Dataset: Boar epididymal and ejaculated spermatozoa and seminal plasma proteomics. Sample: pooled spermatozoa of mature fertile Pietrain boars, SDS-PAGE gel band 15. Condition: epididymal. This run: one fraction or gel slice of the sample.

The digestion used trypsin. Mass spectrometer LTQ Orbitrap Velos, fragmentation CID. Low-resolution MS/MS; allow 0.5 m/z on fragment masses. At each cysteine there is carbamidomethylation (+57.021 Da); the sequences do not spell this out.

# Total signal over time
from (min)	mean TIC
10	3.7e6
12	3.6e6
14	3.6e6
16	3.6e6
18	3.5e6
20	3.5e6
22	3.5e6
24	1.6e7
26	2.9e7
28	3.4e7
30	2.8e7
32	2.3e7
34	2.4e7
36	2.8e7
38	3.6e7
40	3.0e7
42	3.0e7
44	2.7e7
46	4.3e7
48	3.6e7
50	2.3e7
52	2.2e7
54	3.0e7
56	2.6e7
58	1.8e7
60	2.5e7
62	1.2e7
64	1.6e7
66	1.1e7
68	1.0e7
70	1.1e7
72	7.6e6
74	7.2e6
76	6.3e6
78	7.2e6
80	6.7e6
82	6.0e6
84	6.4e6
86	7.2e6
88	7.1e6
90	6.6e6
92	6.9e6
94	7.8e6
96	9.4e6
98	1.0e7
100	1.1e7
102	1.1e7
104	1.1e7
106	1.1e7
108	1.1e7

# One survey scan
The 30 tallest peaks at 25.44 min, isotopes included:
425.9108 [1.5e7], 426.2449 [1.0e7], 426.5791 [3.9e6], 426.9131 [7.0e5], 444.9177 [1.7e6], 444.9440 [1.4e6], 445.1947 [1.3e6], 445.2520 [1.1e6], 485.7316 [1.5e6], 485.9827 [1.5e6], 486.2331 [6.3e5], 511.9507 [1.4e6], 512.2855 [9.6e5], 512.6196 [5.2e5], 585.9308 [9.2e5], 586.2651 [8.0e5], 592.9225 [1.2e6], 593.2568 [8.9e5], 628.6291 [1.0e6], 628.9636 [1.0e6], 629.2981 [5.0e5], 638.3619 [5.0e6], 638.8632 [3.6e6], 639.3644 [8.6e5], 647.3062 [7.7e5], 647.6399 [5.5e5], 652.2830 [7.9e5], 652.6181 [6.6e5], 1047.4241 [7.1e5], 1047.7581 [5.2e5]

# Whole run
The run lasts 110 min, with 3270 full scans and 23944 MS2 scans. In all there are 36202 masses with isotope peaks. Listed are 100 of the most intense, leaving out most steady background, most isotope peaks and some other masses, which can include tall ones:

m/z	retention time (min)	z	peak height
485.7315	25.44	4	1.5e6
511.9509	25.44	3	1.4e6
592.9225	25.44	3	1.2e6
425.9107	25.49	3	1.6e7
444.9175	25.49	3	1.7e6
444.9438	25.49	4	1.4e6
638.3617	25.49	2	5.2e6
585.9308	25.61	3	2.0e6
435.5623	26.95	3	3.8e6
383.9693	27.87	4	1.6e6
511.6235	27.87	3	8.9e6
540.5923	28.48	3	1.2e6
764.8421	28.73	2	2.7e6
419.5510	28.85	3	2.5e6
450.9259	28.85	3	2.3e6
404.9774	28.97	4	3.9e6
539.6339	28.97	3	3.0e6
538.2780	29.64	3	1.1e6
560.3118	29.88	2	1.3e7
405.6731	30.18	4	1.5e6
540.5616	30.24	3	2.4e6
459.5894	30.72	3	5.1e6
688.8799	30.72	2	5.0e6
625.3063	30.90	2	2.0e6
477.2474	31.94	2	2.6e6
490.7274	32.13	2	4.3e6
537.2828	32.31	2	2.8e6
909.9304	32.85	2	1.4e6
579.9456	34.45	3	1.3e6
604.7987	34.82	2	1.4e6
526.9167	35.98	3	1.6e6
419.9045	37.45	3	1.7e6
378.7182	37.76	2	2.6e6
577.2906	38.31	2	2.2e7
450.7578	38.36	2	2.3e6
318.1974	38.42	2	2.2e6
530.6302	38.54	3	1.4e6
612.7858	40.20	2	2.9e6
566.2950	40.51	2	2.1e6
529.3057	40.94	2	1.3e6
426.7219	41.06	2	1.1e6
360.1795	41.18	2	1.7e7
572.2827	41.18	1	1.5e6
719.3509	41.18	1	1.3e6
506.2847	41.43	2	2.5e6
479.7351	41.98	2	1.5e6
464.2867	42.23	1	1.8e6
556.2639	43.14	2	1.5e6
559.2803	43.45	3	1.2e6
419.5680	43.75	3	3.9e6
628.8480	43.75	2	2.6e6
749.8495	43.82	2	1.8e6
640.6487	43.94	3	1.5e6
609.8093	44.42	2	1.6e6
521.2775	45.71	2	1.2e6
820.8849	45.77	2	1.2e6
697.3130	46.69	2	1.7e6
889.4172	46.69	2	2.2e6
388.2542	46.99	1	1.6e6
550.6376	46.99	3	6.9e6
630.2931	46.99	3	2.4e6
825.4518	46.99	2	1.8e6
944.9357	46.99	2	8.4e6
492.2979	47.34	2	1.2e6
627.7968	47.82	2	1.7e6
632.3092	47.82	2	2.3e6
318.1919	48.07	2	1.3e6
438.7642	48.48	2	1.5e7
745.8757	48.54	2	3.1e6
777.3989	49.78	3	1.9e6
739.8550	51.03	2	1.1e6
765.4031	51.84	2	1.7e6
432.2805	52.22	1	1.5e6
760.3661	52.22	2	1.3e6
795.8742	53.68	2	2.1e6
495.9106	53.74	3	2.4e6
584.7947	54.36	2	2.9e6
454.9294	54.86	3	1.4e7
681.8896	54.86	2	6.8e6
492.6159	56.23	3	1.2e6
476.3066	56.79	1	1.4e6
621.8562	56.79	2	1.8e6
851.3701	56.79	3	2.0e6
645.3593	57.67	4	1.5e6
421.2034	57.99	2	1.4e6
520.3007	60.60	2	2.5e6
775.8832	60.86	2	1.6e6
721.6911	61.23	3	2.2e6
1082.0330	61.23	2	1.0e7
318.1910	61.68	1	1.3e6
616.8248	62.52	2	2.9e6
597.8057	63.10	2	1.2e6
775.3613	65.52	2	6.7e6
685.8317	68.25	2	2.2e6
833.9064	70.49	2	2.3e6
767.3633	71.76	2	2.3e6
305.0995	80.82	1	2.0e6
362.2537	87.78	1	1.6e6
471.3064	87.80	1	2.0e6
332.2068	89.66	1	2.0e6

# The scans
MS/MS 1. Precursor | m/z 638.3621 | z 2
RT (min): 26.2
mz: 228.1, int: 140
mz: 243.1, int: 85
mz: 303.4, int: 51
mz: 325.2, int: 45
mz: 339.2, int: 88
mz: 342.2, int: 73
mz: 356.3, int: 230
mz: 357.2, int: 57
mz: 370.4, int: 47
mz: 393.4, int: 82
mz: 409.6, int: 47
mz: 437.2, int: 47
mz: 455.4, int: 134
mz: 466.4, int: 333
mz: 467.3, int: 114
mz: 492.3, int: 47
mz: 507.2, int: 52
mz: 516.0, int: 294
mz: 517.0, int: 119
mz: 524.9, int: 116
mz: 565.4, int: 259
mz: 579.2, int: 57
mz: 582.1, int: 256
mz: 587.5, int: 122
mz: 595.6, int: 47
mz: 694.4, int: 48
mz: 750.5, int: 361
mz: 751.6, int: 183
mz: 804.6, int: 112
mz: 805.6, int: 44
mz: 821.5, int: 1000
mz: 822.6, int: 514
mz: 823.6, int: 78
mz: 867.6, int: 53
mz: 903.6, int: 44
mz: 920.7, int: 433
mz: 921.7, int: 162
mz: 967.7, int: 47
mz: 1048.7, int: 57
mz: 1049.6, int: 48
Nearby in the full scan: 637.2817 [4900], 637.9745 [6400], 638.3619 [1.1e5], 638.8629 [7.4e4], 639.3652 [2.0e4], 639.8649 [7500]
Hits:
* LNQVANAVYKR (secure)
Assignments: y2 = 303.4; y3 = 466.4; y4 = 565.4; y6 = 750.5; y7 = 821.5; y8 = 920.7; y9 = 1048.7; y9²⁺ = 524.9; y10²⁺ = 582.1; b2 = 228.1; b3 = 356.3; b4 = 455.4; y8-NH3 = 903.6; b3-NH3 = 339.2; b7-NH3 = 694.4; b3 13C = 357.2; y3 13C = 467.3; y6 13C = 751.6; y7 13C = 822.6; y8 13C = 921.7; y9 13C = 1049.6

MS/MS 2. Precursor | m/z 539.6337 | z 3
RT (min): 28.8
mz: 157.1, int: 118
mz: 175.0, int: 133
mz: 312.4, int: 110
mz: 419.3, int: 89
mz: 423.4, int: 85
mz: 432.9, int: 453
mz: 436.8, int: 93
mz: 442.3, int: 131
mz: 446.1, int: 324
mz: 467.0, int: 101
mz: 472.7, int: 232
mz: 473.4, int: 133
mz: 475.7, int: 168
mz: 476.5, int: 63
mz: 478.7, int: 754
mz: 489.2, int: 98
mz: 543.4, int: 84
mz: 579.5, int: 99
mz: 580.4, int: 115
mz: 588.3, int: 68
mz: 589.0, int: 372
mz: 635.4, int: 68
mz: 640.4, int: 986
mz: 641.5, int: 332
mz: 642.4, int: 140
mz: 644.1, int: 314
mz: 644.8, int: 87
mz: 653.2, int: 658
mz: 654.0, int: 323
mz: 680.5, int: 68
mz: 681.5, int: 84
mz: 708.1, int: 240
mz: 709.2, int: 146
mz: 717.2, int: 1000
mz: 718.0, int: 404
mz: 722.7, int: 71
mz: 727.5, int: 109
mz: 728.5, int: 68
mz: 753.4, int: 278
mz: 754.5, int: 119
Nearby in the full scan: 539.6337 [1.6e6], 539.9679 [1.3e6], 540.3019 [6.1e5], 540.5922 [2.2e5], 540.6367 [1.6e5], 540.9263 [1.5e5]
Hits:
* AIKELGDHITNLHR (secure)
Assignments: y1 = 175.0; y2 = 312.4; y5 = 640.4; y6 = 753.4; y7²⁺ = 446.1; y11²⁺ = 653.2; y12²⁺ = 717.2; y12³⁺ = 478.7; b4 = 442.3; b7 = 727.5; b8²⁺ = 432.9; b9²⁺ = 489.2; y7-H2O²⁺ = 436.8; y10-H2O²⁺ = 579.5; y12-H2O²⁺ = 708.1; y5 13C = 641.5; y6 13C = 754.5

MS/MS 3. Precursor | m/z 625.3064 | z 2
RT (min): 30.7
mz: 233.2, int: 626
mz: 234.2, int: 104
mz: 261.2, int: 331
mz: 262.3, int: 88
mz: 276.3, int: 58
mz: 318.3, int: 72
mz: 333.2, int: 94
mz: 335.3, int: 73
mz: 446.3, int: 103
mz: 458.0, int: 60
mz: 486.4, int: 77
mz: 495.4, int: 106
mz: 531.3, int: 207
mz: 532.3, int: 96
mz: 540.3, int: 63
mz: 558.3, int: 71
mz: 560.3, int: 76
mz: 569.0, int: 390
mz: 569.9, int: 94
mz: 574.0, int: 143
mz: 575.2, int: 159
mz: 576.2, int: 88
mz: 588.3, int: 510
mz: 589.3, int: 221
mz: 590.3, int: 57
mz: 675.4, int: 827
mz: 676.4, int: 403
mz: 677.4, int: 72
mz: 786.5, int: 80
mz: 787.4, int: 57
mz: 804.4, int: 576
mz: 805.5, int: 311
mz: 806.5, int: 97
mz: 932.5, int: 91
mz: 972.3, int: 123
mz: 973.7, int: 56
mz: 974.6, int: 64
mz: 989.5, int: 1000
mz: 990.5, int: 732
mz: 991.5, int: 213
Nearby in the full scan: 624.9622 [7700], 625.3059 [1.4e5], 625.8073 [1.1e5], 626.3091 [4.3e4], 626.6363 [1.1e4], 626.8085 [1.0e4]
Hits:
* LFGQESGPSAEK (secure)
Assignments: y2 = 276.3; y5 = 531.3; y6 = 588.3; y7 = 675.4; y8 = 804.4; y9 = 932.5; y10 = 989.5; y10²⁺ = 495.4; y11²⁺ = 569.0; b2 = 261.2; b3 = 318.3; b4 = 446.3; b5 = 575.2; b10 = 974.6; y9-H2O²⁺ = 458.0; y10-H2O²⁺ = 486.4; b5-NH3 = 558.3; a2 = 233.2; y5 13C = 532.3; y6 13C = 589.3; y7 13C = 676.4; y8 13C = 805.5; y10 13C = 990.5

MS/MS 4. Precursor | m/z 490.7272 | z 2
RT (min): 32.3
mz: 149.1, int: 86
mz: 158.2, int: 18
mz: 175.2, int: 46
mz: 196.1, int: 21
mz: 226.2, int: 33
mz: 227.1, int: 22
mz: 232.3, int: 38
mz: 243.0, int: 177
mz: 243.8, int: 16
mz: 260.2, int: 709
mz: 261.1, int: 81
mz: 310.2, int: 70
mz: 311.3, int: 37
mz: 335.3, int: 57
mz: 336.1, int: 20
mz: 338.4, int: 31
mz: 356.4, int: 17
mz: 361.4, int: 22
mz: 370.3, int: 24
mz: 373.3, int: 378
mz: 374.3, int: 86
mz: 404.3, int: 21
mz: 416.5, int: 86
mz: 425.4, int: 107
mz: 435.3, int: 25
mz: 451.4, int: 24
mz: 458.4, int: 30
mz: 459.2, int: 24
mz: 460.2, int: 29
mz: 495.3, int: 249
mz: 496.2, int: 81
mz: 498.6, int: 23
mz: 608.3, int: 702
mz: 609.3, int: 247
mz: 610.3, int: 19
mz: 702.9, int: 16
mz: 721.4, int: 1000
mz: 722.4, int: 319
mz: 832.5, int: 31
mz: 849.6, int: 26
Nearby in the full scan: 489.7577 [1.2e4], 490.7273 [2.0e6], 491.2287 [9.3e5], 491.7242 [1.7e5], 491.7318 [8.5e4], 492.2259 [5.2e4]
Hits:
* MQIICCR (secure)
Assignments: y1 = 175.2; y2 = 335.3; y3 = 495.3; y4 = 608.3; y5 = 721.4; y5²⁺ = 361.4; y6²⁺ = 425.4; b2 = 260.2; b3 = 373.3; y6-NH3 = 832.5; a2 = 232.3; a4 = 458.4; b3 13C = 374.3; y3 13C = 496.2; y4 13C = 609.3; y5 13C = 722.4

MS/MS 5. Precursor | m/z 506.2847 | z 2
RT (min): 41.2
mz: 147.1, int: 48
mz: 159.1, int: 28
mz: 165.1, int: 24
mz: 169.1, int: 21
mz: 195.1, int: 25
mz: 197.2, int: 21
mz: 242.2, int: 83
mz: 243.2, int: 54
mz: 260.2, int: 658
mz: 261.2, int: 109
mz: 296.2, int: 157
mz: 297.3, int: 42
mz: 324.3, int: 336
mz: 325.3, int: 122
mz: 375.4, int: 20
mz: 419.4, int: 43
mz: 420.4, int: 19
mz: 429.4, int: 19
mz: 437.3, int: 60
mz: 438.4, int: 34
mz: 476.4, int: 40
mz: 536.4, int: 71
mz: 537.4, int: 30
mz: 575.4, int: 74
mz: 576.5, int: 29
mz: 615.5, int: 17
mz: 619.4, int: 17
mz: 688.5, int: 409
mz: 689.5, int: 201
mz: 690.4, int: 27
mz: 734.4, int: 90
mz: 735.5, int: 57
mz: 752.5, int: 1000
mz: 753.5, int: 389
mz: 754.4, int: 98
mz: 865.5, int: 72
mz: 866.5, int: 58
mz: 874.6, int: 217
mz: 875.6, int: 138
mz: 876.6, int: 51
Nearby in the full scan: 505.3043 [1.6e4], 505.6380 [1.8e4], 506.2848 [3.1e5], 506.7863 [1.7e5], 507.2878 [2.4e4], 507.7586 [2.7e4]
Hits:
* HWLVTDIK (secure)
Assignments: y1 = 147.1; y2 = 260.2; y3 = 375.4; y4 = 476.4; y5 = 575.4; y6 = 688.5; y7 = 874.6; b2 = 324.3; b3 = 437.3; b4 = 536.4; b6 = 752.5; b7 = 865.5; y2-H2O = 242.2; b3-H2O = 419.4; b5-H2O = 619.4; b6-H2O = 734.4; a2 = 296.2; imm. W = 159.1; b4 13C = 537.4; y5 13C = 576.5; y6 13C = 689.5; b6 13C = 753.5; y7 13C = 875.6

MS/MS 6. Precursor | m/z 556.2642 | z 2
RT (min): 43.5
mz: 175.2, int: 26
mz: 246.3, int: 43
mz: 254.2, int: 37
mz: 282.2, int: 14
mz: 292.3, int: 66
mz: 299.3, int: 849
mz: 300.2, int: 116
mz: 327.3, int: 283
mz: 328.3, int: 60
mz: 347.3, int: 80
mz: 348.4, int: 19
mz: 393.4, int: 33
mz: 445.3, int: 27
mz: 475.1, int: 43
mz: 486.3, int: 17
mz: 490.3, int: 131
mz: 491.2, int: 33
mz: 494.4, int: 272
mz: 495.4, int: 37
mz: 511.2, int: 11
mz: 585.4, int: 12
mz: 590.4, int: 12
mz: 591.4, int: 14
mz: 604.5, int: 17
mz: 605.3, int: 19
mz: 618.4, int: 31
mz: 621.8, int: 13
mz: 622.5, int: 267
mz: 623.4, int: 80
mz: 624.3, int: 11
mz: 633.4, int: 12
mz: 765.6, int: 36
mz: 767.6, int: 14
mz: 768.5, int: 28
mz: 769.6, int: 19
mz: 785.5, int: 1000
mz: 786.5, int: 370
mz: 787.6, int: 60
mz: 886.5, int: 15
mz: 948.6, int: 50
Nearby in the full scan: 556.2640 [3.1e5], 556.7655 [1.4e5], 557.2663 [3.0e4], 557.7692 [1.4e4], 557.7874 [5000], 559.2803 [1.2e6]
Hits:
* YYYQFTAR (secure)
Assignments: y1 = 175.2; y2 = 246.3; y3 = 347.3; y4 = 494.4; y5 = 622.5; y6 = 785.5; y6²⁺ = 393.4; y7 = 948.6; y7²⁺ = 475.1; b2 = 327.3; b3 = 490.3; b4 = 618.4; b5 = 765.6; y5-H2O = 604.5; y6-H2O = 767.6; y6-NH3 = 768.5; a2 = 299.3; b3 13C = 491.2; y4 13C = 495.4; y5 13C = 623.4; y6 13C = 786.5

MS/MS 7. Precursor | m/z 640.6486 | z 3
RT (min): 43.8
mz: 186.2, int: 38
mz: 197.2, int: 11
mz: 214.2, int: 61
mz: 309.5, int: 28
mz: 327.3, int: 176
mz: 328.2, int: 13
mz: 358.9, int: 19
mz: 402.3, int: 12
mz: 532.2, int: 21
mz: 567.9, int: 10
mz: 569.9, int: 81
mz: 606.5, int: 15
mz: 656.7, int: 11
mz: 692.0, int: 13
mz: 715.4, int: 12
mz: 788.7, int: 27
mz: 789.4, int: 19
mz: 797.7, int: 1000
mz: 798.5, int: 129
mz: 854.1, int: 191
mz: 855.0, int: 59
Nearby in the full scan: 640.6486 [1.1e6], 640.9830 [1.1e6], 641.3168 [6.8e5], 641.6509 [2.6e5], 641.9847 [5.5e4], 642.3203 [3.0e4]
Hits:
* NVIPDASKYCGPYKPPN (probable)
Assignments: y15²⁺ = 854.1; y15³⁺ = 569.9; b2 = 214.2; a2 = 186.2; y3 or b3 = 327.3; b14²⁺ or y14²⁺ = 797.7

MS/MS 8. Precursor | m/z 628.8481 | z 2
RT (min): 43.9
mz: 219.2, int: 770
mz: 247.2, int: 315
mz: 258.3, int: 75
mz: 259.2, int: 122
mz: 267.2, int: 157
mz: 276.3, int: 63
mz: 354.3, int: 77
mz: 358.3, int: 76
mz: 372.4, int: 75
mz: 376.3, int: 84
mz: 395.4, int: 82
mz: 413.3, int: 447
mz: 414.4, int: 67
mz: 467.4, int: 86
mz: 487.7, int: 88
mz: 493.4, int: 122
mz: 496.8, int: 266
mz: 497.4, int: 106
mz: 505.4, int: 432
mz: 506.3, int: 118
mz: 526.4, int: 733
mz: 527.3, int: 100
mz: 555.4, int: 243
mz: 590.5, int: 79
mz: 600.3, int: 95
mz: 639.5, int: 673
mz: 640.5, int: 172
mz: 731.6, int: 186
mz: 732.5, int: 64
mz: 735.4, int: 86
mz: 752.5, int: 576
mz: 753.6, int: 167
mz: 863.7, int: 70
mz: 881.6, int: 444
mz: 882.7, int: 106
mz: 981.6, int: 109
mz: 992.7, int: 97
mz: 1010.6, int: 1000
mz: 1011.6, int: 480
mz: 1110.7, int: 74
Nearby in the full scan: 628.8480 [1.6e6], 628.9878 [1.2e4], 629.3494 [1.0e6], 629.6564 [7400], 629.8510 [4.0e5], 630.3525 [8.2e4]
Hits:
* FVEEIIIHEK (secure)
Assignments: y2 = 276.3; y3 = 413.3; y4 = 526.4; y5 = 639.5; y6 = 752.5; y7 = 881.6; y8 = 1010.6; y9²⁺ = 555.4; b2 = 247.2; b3 = 376.3; b4 = 505.4; b6 = 731.6; b8 = 981.6; b9 = 1110.7; y2-H2O = 258.3; y2-NH3 = 259.2; y6-NH3 = 735.4; y7-H2O = 863.7; y8-H2O = 992.7; b3-H2O = 358.3; b5-H2O = 600.3; a2 = 219.2; a5 = 590.5; y3 13C = 414.4; b4 13C = 506.3; y4 13C = 527.3; y5 13C = 640.5; b6 13C = 732.5; y6 13C = 753.6; y7 13C = 882.7; y8 13C = 1011.6

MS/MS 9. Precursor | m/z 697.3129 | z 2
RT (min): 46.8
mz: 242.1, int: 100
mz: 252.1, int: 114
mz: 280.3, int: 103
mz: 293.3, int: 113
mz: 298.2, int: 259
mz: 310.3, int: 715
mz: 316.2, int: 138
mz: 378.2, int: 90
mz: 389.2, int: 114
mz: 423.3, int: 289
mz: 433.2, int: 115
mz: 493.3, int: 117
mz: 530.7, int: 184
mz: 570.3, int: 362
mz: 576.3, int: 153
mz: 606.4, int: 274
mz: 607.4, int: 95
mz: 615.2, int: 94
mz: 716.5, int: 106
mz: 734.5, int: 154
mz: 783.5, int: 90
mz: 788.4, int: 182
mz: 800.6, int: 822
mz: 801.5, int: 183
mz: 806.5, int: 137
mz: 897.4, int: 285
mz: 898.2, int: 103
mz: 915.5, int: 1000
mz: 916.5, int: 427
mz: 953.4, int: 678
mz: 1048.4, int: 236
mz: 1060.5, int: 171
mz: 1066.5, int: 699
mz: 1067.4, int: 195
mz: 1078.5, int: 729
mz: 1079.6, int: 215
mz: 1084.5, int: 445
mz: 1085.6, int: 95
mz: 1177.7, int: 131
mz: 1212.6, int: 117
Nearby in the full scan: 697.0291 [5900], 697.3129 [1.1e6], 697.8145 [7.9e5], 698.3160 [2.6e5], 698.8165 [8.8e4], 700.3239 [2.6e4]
Hits:
* ESVYDTEM[+15.9949]IKY (secure)
Assignments: y2 = 310.3; y3 = 423.3; y4 = 570.3; y6 = 800.6; y7 = 915.5; y8 = 1078.5; y9 = 1177.7; b3 = 316.2; b9 = 1084.5; b10 = 1212.6; y2-NH3 = 293.3; y7-H2O = 897.4; y8-H2O = 1060.5; b3-H2O = 298.2; b5-H2O = 576.3; b8-H2O = 953.4; b9-H2O = 1066.5; y6 13C = 801.5; y7 13C = 916.5; b9-H2O 13C = 1067.4; y8 13C = 1079.6; b9 13C = 1085.6

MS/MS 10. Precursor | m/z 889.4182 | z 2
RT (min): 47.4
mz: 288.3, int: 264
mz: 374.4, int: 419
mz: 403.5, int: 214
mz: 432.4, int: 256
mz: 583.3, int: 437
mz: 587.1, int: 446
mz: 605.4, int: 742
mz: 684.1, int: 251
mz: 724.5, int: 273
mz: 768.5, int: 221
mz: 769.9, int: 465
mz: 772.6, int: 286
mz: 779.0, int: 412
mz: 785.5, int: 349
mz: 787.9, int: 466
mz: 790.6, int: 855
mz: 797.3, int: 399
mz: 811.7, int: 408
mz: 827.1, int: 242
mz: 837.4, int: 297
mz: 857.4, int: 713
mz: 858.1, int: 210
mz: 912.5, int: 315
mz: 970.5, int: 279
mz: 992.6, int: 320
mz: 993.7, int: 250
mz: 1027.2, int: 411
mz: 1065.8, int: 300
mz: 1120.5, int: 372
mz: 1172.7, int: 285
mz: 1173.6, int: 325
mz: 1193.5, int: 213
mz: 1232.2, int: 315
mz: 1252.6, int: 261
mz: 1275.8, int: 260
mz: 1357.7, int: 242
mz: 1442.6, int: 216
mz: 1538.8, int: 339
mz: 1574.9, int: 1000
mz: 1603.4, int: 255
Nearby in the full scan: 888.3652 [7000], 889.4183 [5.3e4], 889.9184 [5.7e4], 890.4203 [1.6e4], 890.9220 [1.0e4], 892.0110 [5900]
Hits:
* M[+15.9949]LLEFTDTSYEEKR (probable)
Assignments: y3 = 432.4; y5 = 724.5; y6 = 811.7; y7 = 912.5; y10 = 1275.8; b3 = 374.4

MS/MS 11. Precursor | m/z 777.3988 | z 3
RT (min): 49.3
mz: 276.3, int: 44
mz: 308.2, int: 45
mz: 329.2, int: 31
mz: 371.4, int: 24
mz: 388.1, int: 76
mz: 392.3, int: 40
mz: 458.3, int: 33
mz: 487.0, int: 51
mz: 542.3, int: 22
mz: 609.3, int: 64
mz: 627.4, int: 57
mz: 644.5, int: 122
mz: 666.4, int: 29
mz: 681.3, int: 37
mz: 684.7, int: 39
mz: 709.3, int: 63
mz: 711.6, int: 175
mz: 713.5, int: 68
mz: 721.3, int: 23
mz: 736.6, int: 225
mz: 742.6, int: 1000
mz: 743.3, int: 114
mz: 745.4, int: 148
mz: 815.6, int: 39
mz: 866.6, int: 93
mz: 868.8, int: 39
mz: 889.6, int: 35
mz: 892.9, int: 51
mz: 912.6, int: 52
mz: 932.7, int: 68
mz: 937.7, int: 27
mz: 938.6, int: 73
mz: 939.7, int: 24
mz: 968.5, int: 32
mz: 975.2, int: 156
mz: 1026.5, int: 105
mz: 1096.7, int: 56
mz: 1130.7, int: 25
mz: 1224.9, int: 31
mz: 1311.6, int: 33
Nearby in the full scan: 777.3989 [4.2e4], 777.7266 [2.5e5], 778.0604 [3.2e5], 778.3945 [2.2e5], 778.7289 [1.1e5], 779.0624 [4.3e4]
Hits:
* HTFCFGPFILHACQLLGRR (favoured)
Assignments: y3 = 388.1; y15²⁺ = 892.9; y6 or y12²⁺ = 742.6

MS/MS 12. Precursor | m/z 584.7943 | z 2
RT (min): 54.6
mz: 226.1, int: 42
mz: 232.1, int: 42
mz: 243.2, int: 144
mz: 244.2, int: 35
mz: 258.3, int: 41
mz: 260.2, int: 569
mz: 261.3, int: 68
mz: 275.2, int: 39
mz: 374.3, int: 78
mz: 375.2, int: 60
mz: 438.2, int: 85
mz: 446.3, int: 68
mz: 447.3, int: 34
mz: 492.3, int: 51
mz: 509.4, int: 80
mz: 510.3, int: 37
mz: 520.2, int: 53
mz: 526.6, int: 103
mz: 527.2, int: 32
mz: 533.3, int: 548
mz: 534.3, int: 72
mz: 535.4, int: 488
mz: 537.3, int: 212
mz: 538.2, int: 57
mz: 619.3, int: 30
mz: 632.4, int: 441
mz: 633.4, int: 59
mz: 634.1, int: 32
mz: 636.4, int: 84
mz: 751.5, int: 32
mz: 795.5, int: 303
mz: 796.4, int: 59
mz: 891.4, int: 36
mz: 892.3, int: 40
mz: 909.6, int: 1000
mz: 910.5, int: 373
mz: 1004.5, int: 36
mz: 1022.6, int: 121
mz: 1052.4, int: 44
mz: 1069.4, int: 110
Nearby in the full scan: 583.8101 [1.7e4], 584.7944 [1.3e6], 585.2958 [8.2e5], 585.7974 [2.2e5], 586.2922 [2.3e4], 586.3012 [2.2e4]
Hits:
* VCNYVSWIK (secure)
Assignments: y3 = 446.3; y4 = 533.3; y5 = 632.4; y6 = 795.5; y7 = 909.6; y8 = 1069.4; y8²⁺ = 535.4; b3 = 374.3; b4 = 537.3; b5 = 636.4; b8 = 1022.6; y8-NH3 = 1052.4; y8-H2O²⁺ = 526.6; b4-NH3 = 520.2; b5-NH3 = 619.3; b8-H2O = 1004.5; a2 = 232.1; a4 = 509.4; y2-NH3 or b2-NH3 = 243.2; b2 or y2 = 260.2; y4 13C = 534.3; b4 13C = 538.2; y5 13C = 633.4; y6 13C = 796.4; y7 13C = 910.5

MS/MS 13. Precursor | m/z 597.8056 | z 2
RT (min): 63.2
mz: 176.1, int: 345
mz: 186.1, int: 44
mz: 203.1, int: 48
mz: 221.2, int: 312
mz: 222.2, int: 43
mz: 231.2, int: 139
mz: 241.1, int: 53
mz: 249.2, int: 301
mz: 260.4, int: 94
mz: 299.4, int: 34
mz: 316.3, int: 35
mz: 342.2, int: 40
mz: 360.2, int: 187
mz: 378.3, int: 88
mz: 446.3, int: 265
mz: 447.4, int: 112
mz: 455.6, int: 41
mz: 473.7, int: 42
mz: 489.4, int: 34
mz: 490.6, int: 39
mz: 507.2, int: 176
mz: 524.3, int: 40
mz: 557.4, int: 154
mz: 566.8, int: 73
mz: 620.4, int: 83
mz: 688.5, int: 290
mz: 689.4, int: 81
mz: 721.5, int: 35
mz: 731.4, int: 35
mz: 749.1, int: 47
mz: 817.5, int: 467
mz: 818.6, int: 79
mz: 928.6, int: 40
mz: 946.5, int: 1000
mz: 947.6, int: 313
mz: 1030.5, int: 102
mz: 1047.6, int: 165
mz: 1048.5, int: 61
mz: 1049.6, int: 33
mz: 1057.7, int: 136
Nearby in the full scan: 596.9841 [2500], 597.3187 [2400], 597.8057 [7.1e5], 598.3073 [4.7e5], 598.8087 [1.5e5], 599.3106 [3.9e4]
Hits:
* FTEEIEWLK (secure)
Assignments: y2 = 260.4; y3 = 446.3; y5 = 688.5; y6 = 817.5; y7 = 946.5; y8 = 1047.6; y8²⁺ = 524.3; b2 = 249.2; b3 = 378.3; b4 = 507.2; b5 = 620.4; b8 = 1048.5; y4-H2O = 557.4; y7-H2O = 928.6; b2-H2O = 231.2; b3-H2O = 360.2; b4-H2O = 489.4; b6-H2O = 731.4; a2 = 221.2; b8-H2O or y8-NH3 = 1030.5; y5 13C = 689.4; y6 13C = 818.6; y7 13C = 947.6; b8 13C = 1049.6

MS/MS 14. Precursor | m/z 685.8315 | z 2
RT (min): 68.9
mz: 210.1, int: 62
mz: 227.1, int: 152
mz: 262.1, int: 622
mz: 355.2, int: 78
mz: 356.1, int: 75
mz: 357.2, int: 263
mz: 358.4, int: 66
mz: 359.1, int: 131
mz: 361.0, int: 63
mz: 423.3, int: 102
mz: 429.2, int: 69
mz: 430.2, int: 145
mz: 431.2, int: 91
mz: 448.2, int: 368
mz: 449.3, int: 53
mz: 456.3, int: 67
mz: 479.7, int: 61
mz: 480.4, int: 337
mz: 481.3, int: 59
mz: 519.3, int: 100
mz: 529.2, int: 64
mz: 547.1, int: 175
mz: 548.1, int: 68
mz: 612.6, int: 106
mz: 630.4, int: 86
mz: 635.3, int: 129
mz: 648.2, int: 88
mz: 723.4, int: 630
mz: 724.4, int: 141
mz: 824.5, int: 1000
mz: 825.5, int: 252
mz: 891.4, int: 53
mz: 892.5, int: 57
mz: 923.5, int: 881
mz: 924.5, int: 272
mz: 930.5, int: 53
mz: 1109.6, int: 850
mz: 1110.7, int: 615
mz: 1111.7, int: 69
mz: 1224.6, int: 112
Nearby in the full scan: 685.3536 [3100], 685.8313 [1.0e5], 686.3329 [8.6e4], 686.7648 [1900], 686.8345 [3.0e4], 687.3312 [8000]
Hits:
* SSSPAPAEPVDASR (probable)
Assignments: y4 = 448.2; y5 = 547.1; y11 = 1109.6; b4 = 359.1; b5 = 430.2; b9 = 824.5; b10 = 923.5; y5-H2O = 529.2; y2 or b3 = 262.1; y4 13C = 449.3; y5 13C = 548.1; b9 13C = 825.5; b10 13C = 924.5; y11 13C = 1110.7

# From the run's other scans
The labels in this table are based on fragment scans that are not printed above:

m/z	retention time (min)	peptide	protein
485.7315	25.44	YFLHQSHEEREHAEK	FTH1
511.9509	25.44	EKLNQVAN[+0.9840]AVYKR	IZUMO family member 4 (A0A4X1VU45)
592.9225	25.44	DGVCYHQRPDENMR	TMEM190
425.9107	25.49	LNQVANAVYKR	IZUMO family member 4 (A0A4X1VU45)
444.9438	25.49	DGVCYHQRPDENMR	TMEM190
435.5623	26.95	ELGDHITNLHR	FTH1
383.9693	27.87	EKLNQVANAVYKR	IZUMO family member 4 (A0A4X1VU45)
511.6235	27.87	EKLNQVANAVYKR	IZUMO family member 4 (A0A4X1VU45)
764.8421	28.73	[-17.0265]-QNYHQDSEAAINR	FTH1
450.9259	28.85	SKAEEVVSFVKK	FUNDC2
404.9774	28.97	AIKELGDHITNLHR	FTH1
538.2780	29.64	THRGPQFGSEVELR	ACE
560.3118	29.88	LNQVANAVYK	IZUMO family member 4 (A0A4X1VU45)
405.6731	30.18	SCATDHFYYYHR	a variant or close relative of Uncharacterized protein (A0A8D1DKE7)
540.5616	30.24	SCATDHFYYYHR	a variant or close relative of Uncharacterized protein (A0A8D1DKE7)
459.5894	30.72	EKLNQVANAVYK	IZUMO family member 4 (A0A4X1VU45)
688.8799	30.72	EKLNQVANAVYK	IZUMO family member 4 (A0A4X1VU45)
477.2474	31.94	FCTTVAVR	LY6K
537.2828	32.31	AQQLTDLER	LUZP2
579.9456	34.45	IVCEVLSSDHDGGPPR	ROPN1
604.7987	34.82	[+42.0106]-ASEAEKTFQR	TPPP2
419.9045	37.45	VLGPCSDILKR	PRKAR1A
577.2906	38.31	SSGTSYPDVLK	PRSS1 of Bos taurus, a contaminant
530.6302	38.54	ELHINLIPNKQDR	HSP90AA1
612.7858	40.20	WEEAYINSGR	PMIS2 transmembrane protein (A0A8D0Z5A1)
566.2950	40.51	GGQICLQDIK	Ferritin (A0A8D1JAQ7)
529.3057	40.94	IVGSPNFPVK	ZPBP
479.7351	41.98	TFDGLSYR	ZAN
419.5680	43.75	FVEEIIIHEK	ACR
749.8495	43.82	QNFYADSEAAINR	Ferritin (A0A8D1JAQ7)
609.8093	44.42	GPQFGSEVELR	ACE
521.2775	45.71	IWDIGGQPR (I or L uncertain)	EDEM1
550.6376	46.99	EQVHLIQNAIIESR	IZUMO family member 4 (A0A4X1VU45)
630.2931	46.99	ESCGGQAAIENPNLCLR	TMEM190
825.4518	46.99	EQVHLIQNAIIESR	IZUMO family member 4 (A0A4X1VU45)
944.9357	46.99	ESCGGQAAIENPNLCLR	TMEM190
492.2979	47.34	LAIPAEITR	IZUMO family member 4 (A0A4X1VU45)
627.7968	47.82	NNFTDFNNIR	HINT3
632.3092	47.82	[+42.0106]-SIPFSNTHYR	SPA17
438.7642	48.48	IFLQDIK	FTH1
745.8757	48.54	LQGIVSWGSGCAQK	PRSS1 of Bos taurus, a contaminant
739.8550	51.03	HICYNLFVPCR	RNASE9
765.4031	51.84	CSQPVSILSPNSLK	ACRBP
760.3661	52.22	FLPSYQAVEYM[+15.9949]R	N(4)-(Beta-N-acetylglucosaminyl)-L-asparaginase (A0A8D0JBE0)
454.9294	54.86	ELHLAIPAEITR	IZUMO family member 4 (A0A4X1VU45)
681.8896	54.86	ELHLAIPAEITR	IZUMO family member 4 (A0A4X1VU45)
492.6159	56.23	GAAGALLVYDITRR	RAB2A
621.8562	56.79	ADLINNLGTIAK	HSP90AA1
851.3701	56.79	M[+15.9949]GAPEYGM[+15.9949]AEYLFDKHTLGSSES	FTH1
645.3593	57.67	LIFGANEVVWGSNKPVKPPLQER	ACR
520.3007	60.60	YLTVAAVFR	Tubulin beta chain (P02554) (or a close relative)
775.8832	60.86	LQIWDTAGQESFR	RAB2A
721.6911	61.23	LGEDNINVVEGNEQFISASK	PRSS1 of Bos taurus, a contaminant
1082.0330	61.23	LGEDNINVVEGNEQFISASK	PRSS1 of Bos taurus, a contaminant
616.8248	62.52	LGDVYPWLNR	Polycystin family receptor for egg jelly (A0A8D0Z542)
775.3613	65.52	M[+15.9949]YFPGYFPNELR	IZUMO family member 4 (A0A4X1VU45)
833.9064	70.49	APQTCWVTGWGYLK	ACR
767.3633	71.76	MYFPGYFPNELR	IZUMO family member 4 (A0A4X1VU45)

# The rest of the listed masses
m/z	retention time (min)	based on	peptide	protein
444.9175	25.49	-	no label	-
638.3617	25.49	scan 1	LNQVANAVYKR	IZUMO family member 4 (A0A4X1VU45)
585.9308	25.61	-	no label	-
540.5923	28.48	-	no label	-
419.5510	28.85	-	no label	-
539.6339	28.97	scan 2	AIKELGDHITNLHR	FTH1
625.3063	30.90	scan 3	LFGQESGPSAEK	FUNDC2
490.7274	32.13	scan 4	MQIICCR	ACRV1
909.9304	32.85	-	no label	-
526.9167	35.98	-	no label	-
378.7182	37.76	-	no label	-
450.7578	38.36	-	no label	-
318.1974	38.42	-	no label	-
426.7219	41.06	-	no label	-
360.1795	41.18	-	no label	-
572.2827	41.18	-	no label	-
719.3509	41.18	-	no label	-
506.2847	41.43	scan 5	HWLVTDIK	PEBP4
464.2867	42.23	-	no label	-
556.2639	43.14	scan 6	YYYQFTAR	ZPBP
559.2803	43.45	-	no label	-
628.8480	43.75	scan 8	FVEEIIIHEK	ACR
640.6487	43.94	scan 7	NVIPDASKYCGPYKPPN	N(4)-(Beta-N-acetylglucosaminyl)-L-asparaginase (A0A8D0JBE0)
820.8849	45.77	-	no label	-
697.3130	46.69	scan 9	ESVYDTEM[+15.9949]IKY	Uncharacterized protein (A0A8D1DKE7)
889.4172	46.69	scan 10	M[+15.9949]LLEFTDTSYEEKR	GSTM3
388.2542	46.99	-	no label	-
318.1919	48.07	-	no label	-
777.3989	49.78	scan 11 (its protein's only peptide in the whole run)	HTFCFGPFILHACQLLGRR (uncertain)	JADE1, if the peptide is right (rests on one peptide)
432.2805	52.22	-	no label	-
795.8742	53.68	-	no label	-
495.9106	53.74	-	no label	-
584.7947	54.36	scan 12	VCNYVSWIK	PRSS1 of Bos taurus, a contaminant
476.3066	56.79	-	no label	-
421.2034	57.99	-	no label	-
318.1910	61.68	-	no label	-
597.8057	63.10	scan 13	FTEEIEWLK	ROPN1
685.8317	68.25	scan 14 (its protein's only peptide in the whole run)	SSSPAPAEPVDASR	BAIAP3 (rests on one peptide)
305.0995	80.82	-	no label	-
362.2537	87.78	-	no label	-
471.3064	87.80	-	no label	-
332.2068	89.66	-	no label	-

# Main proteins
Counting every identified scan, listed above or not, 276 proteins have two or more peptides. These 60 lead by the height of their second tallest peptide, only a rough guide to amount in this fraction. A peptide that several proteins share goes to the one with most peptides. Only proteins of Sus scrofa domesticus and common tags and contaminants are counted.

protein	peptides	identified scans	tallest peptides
IZUMO family member 4 (A0A4X1VU45)	17	292	1.6e7 1.4e7 1.3e7
Serine protease 1 (PRSS1, P00760, Bos taurus), a common contaminant	14	152	2.2e7 1.0e7 3.1e6
Ferritin (FTH1, A0A8D1KMQ5)	16	132	1.5e7 5.7e6 3.9e6
Acrosin (ACR, P08001)	29	220	3.9e6 2.3e6 1.5e6
FUN14 domain-containing protein 2 (FUNDC2, Q864V5)	6	47	2.3e6 2.0e6 9.7e5
Ferritin (A0A8D1JAQ7)	11	83	2.1e6 1.8e6 9.0e5
Uncharacterized protein (A0A8D1DKE7)	4	36	2.4e6 1.7e6 5.7e4
RAB2A, member RAS oncogene family (RAB2A, A0A0B8RSC2)	19	154	2.0e6 1.6e6 1.2e6
Tubulin beta chain (P02554)	24	152	2.5e6 1.4e6 1.1e6
Heat shock protein HSP 90-alpha (HSP90AA1, O02705)	13	79	1.8e6 1.4e6 1.2e6
N(4)-(Beta-N-acetylglucosaminyl)-L-asparaginase (A0A8D0JBE0)	12	110	1.5e6 1.3e6 8.7e5
Zona pellucida-binding protein 1 (ZPBP, Q29108)	14	53	1.5e6 1.3e6 1.0e6
Rhophilin associated tail protein 1 (ROPN1, I3LT05)	12	127	1.3e6 1.2e6 8.9e5
Transmembrane protein 190 (TMEM190, A0A8D1UJD2)	12	73	8.4e6 1.2e6 7.3e5
alpha-1,2-Mannosidase (EDEM1, A0A8D1E1H9)	10	35	2.3e6 1.2e6 4.2e5
Polycystin family receptor for egg jelly (A0A8D0Z542)	26	124	2.9e6 1.1e6 9.6e5
Angiotensin-converting enzyme (ACE, F1RRW5)	12	62	1.6e6 1.1e6 6.6e5
Sperm surface protein Sp17 (SPA17, A0A8D0M0X5)	8	41	2.3e6 1.0e6 8.9e5
Acrosin-binding protein (ACRBP, Q29016)	21	139	1.7e6 9.7e5 8.6e5
Tubulin alpha chain (LOC100155138, A0A5G2R278)	21	95	1.6e6 8.1e5 4.8e5
Zonadhesin (ZAN, Q28983)	8	51	1.5e6 8.1e5 2.2e5
Actin-associated protein FAM107A (FAM3D, A0A5G2R7E3)	7	58	1.0e6 7.8e5 7.6e5
PMIS2 transmembrane protein (A0A8D0Z5A1)	3	38	2.9e6 7.5e5 3.8e5
Phosphatidylethanolamine binding protein 4 (PEBP4, A0A4X1VEI0)	12	79	2.5e6 7.4e5 5.9e5
Adenosine 5'-monophosphoramidase HINT3 (HINT3, A0A8D0JUM2)	11	77	1.7e6 6.8e5 5.1e5
NADH dehydrogenase [ubiquinone] iron-sulfur protein 7, mitochondrial (A0A480XA41)	9	43	7.3e5 6.6e5 5.3e5
Phosphoglycerate kinase 2 (PGK2, Q6RI85)	11	45	8.9e5 6.5e5 1.9e5
Lymphocyte antigen 6 family member K (LY6K, A0A4X1UTL0)	3	29	2.6e6 6.4e5 4.6e4
Amine oxidase (IL4I1, A0A8D0TQD1)	24	159	8.2e5 6.2e5 5.9e5
T-complex protein 1 subunit alpha (A0A8D1D132)	23	88	1.1e6 6.2e5 5.8e5
cAMP-dependent protein kinase type I-alpha regulatory subunit (PRKAR1A, P07802)	16	65	1.7e6 6.1e5 4.5e5
IZUMO family member 2 (A0A4X1VXH7)	9	47	9.8e5 6.0e5 2.9e5
Phospholipase B-like (PLBD1, A0A8D1QID7)	7	46	6.5e5 5.7e5 5.5e5
Calicin (CCIN, F1ST87)	14	43	9.8e5 5.6e5 3.4e5
Protein MENT (C4H1orf56, A0A8D0XNL4)	11	59	6.2e5 5.5e5 4.2e5
Hyaluronidase (SPAM1, A0A8D0XRK2)	8	29	5.6e5 5.1e5 1.7e5
Phosphatidylethanolamine-binding protein 1 (PEBP1, A0A8D1IYQ4)	12	53	8.5e5 5.0e5 3.8e5
FAM3 metabolism regulating signaling molecule B (FAM3B, A0A4X1TGY2)	14	51	7.6e5 5.0e5 1.7e5
Leucine zipper protein 2 (LUZP2, A0A8D0WZU1)	13	49	2.8e6 4.9e5 4.4e5
Ferritin (A0A8D0JSV7)	6	16	5.8e5 4.9e5 1.4e5
NEDD8-conjugating enzyme UBC12 (UBE2M, A0A287BNE4)	7	24	6.5e5 4.6e5 3.6e5
Leucine-rich repeat-containing protein 37A2 (LOC100626147, A0A287B9V6)	12	50	9.3e5 4.4e5 3.3e5
ATP synthase subunit beta (ATP5F1B, K7GLT8)	13	46	7.9e5 4.4e5 2.1e5
Malate dehydrogenase, mitochondrial (MDH2, P00346)	10	40	7.6e5 4.4e5 3.2e5
Acrosomal vesicle protein 1 (ACRV1, D3K5J6)	4	44	4.3e6 4.3e5 1.9e5
Dynein axonemal light chain 1 (DNAL1, A0A8D1DST7)	9	44	5.0e5 4.1e5 3.8e5
Dynein light chain Tctex-type 2 (DYNLT2, A0A4X1VXA3)	5	19	5.4e5 3.9e5 2.5e5
Epididymal sperm-binding protein 1 (ELSPBP1, Q7YR83)	11	44	4.3e5 3.6e5 3.5e5
Calcium-binding tyrosine phosphorylation-regulated protein (CABYR, A0A5G2R5J1)	4	10	5.2e5 3.6e5 9.9e4
Proteasome subunit beta (PSMB5, A0A4X1V3T5)	10	40	4.2e5 3.4e5 2.9e5
L-lactate dehydrogenase C chain (LDHC, Q9TSX5)	6	16	5.2e5 3.4e5 6.1e4
Mitochondrial pyruvate carrier (A0A8D0V056)	3	16	5.2e5 3.4e5 3.0e5
Glutathione S-transferase (GSTM3, A0A8D1SUV4)	10	26	2.2e6 3.2e5 3.2e5
UPAR/Ly6 domain-containing protein (A0A8D2C2K2)	3	14	3.9e5 3.1e5 4.0e4
Inactive ribonuclease-like protein 9 (RNASE9, A0A8D0YG19)	6	43	1.1e6 3.0e5 2.6e5
Serine/threonine-protein phosphatase (A0A481CXK8)	12	45	3.8e5 2.9e5 1.9e5
Cytochrome b5 (A0A4X1SFP3)	5	29	5.9e5 2.9e5 1.3e5
Leucine-rich repeat-containing protein 51 (LRRC51, A0A8D0W330)	8	27	3.4e5 2.9e5 2.7e5
T-complex protein 1 subunit eta (CCT7, A0A8D1JBV0)	11	26	3.6e5 2.9e5 1.9e5
ADP/ATP translocase (SLC25A31, F1RRA6)	6	14	2.9e5 2.8e5 2.5e5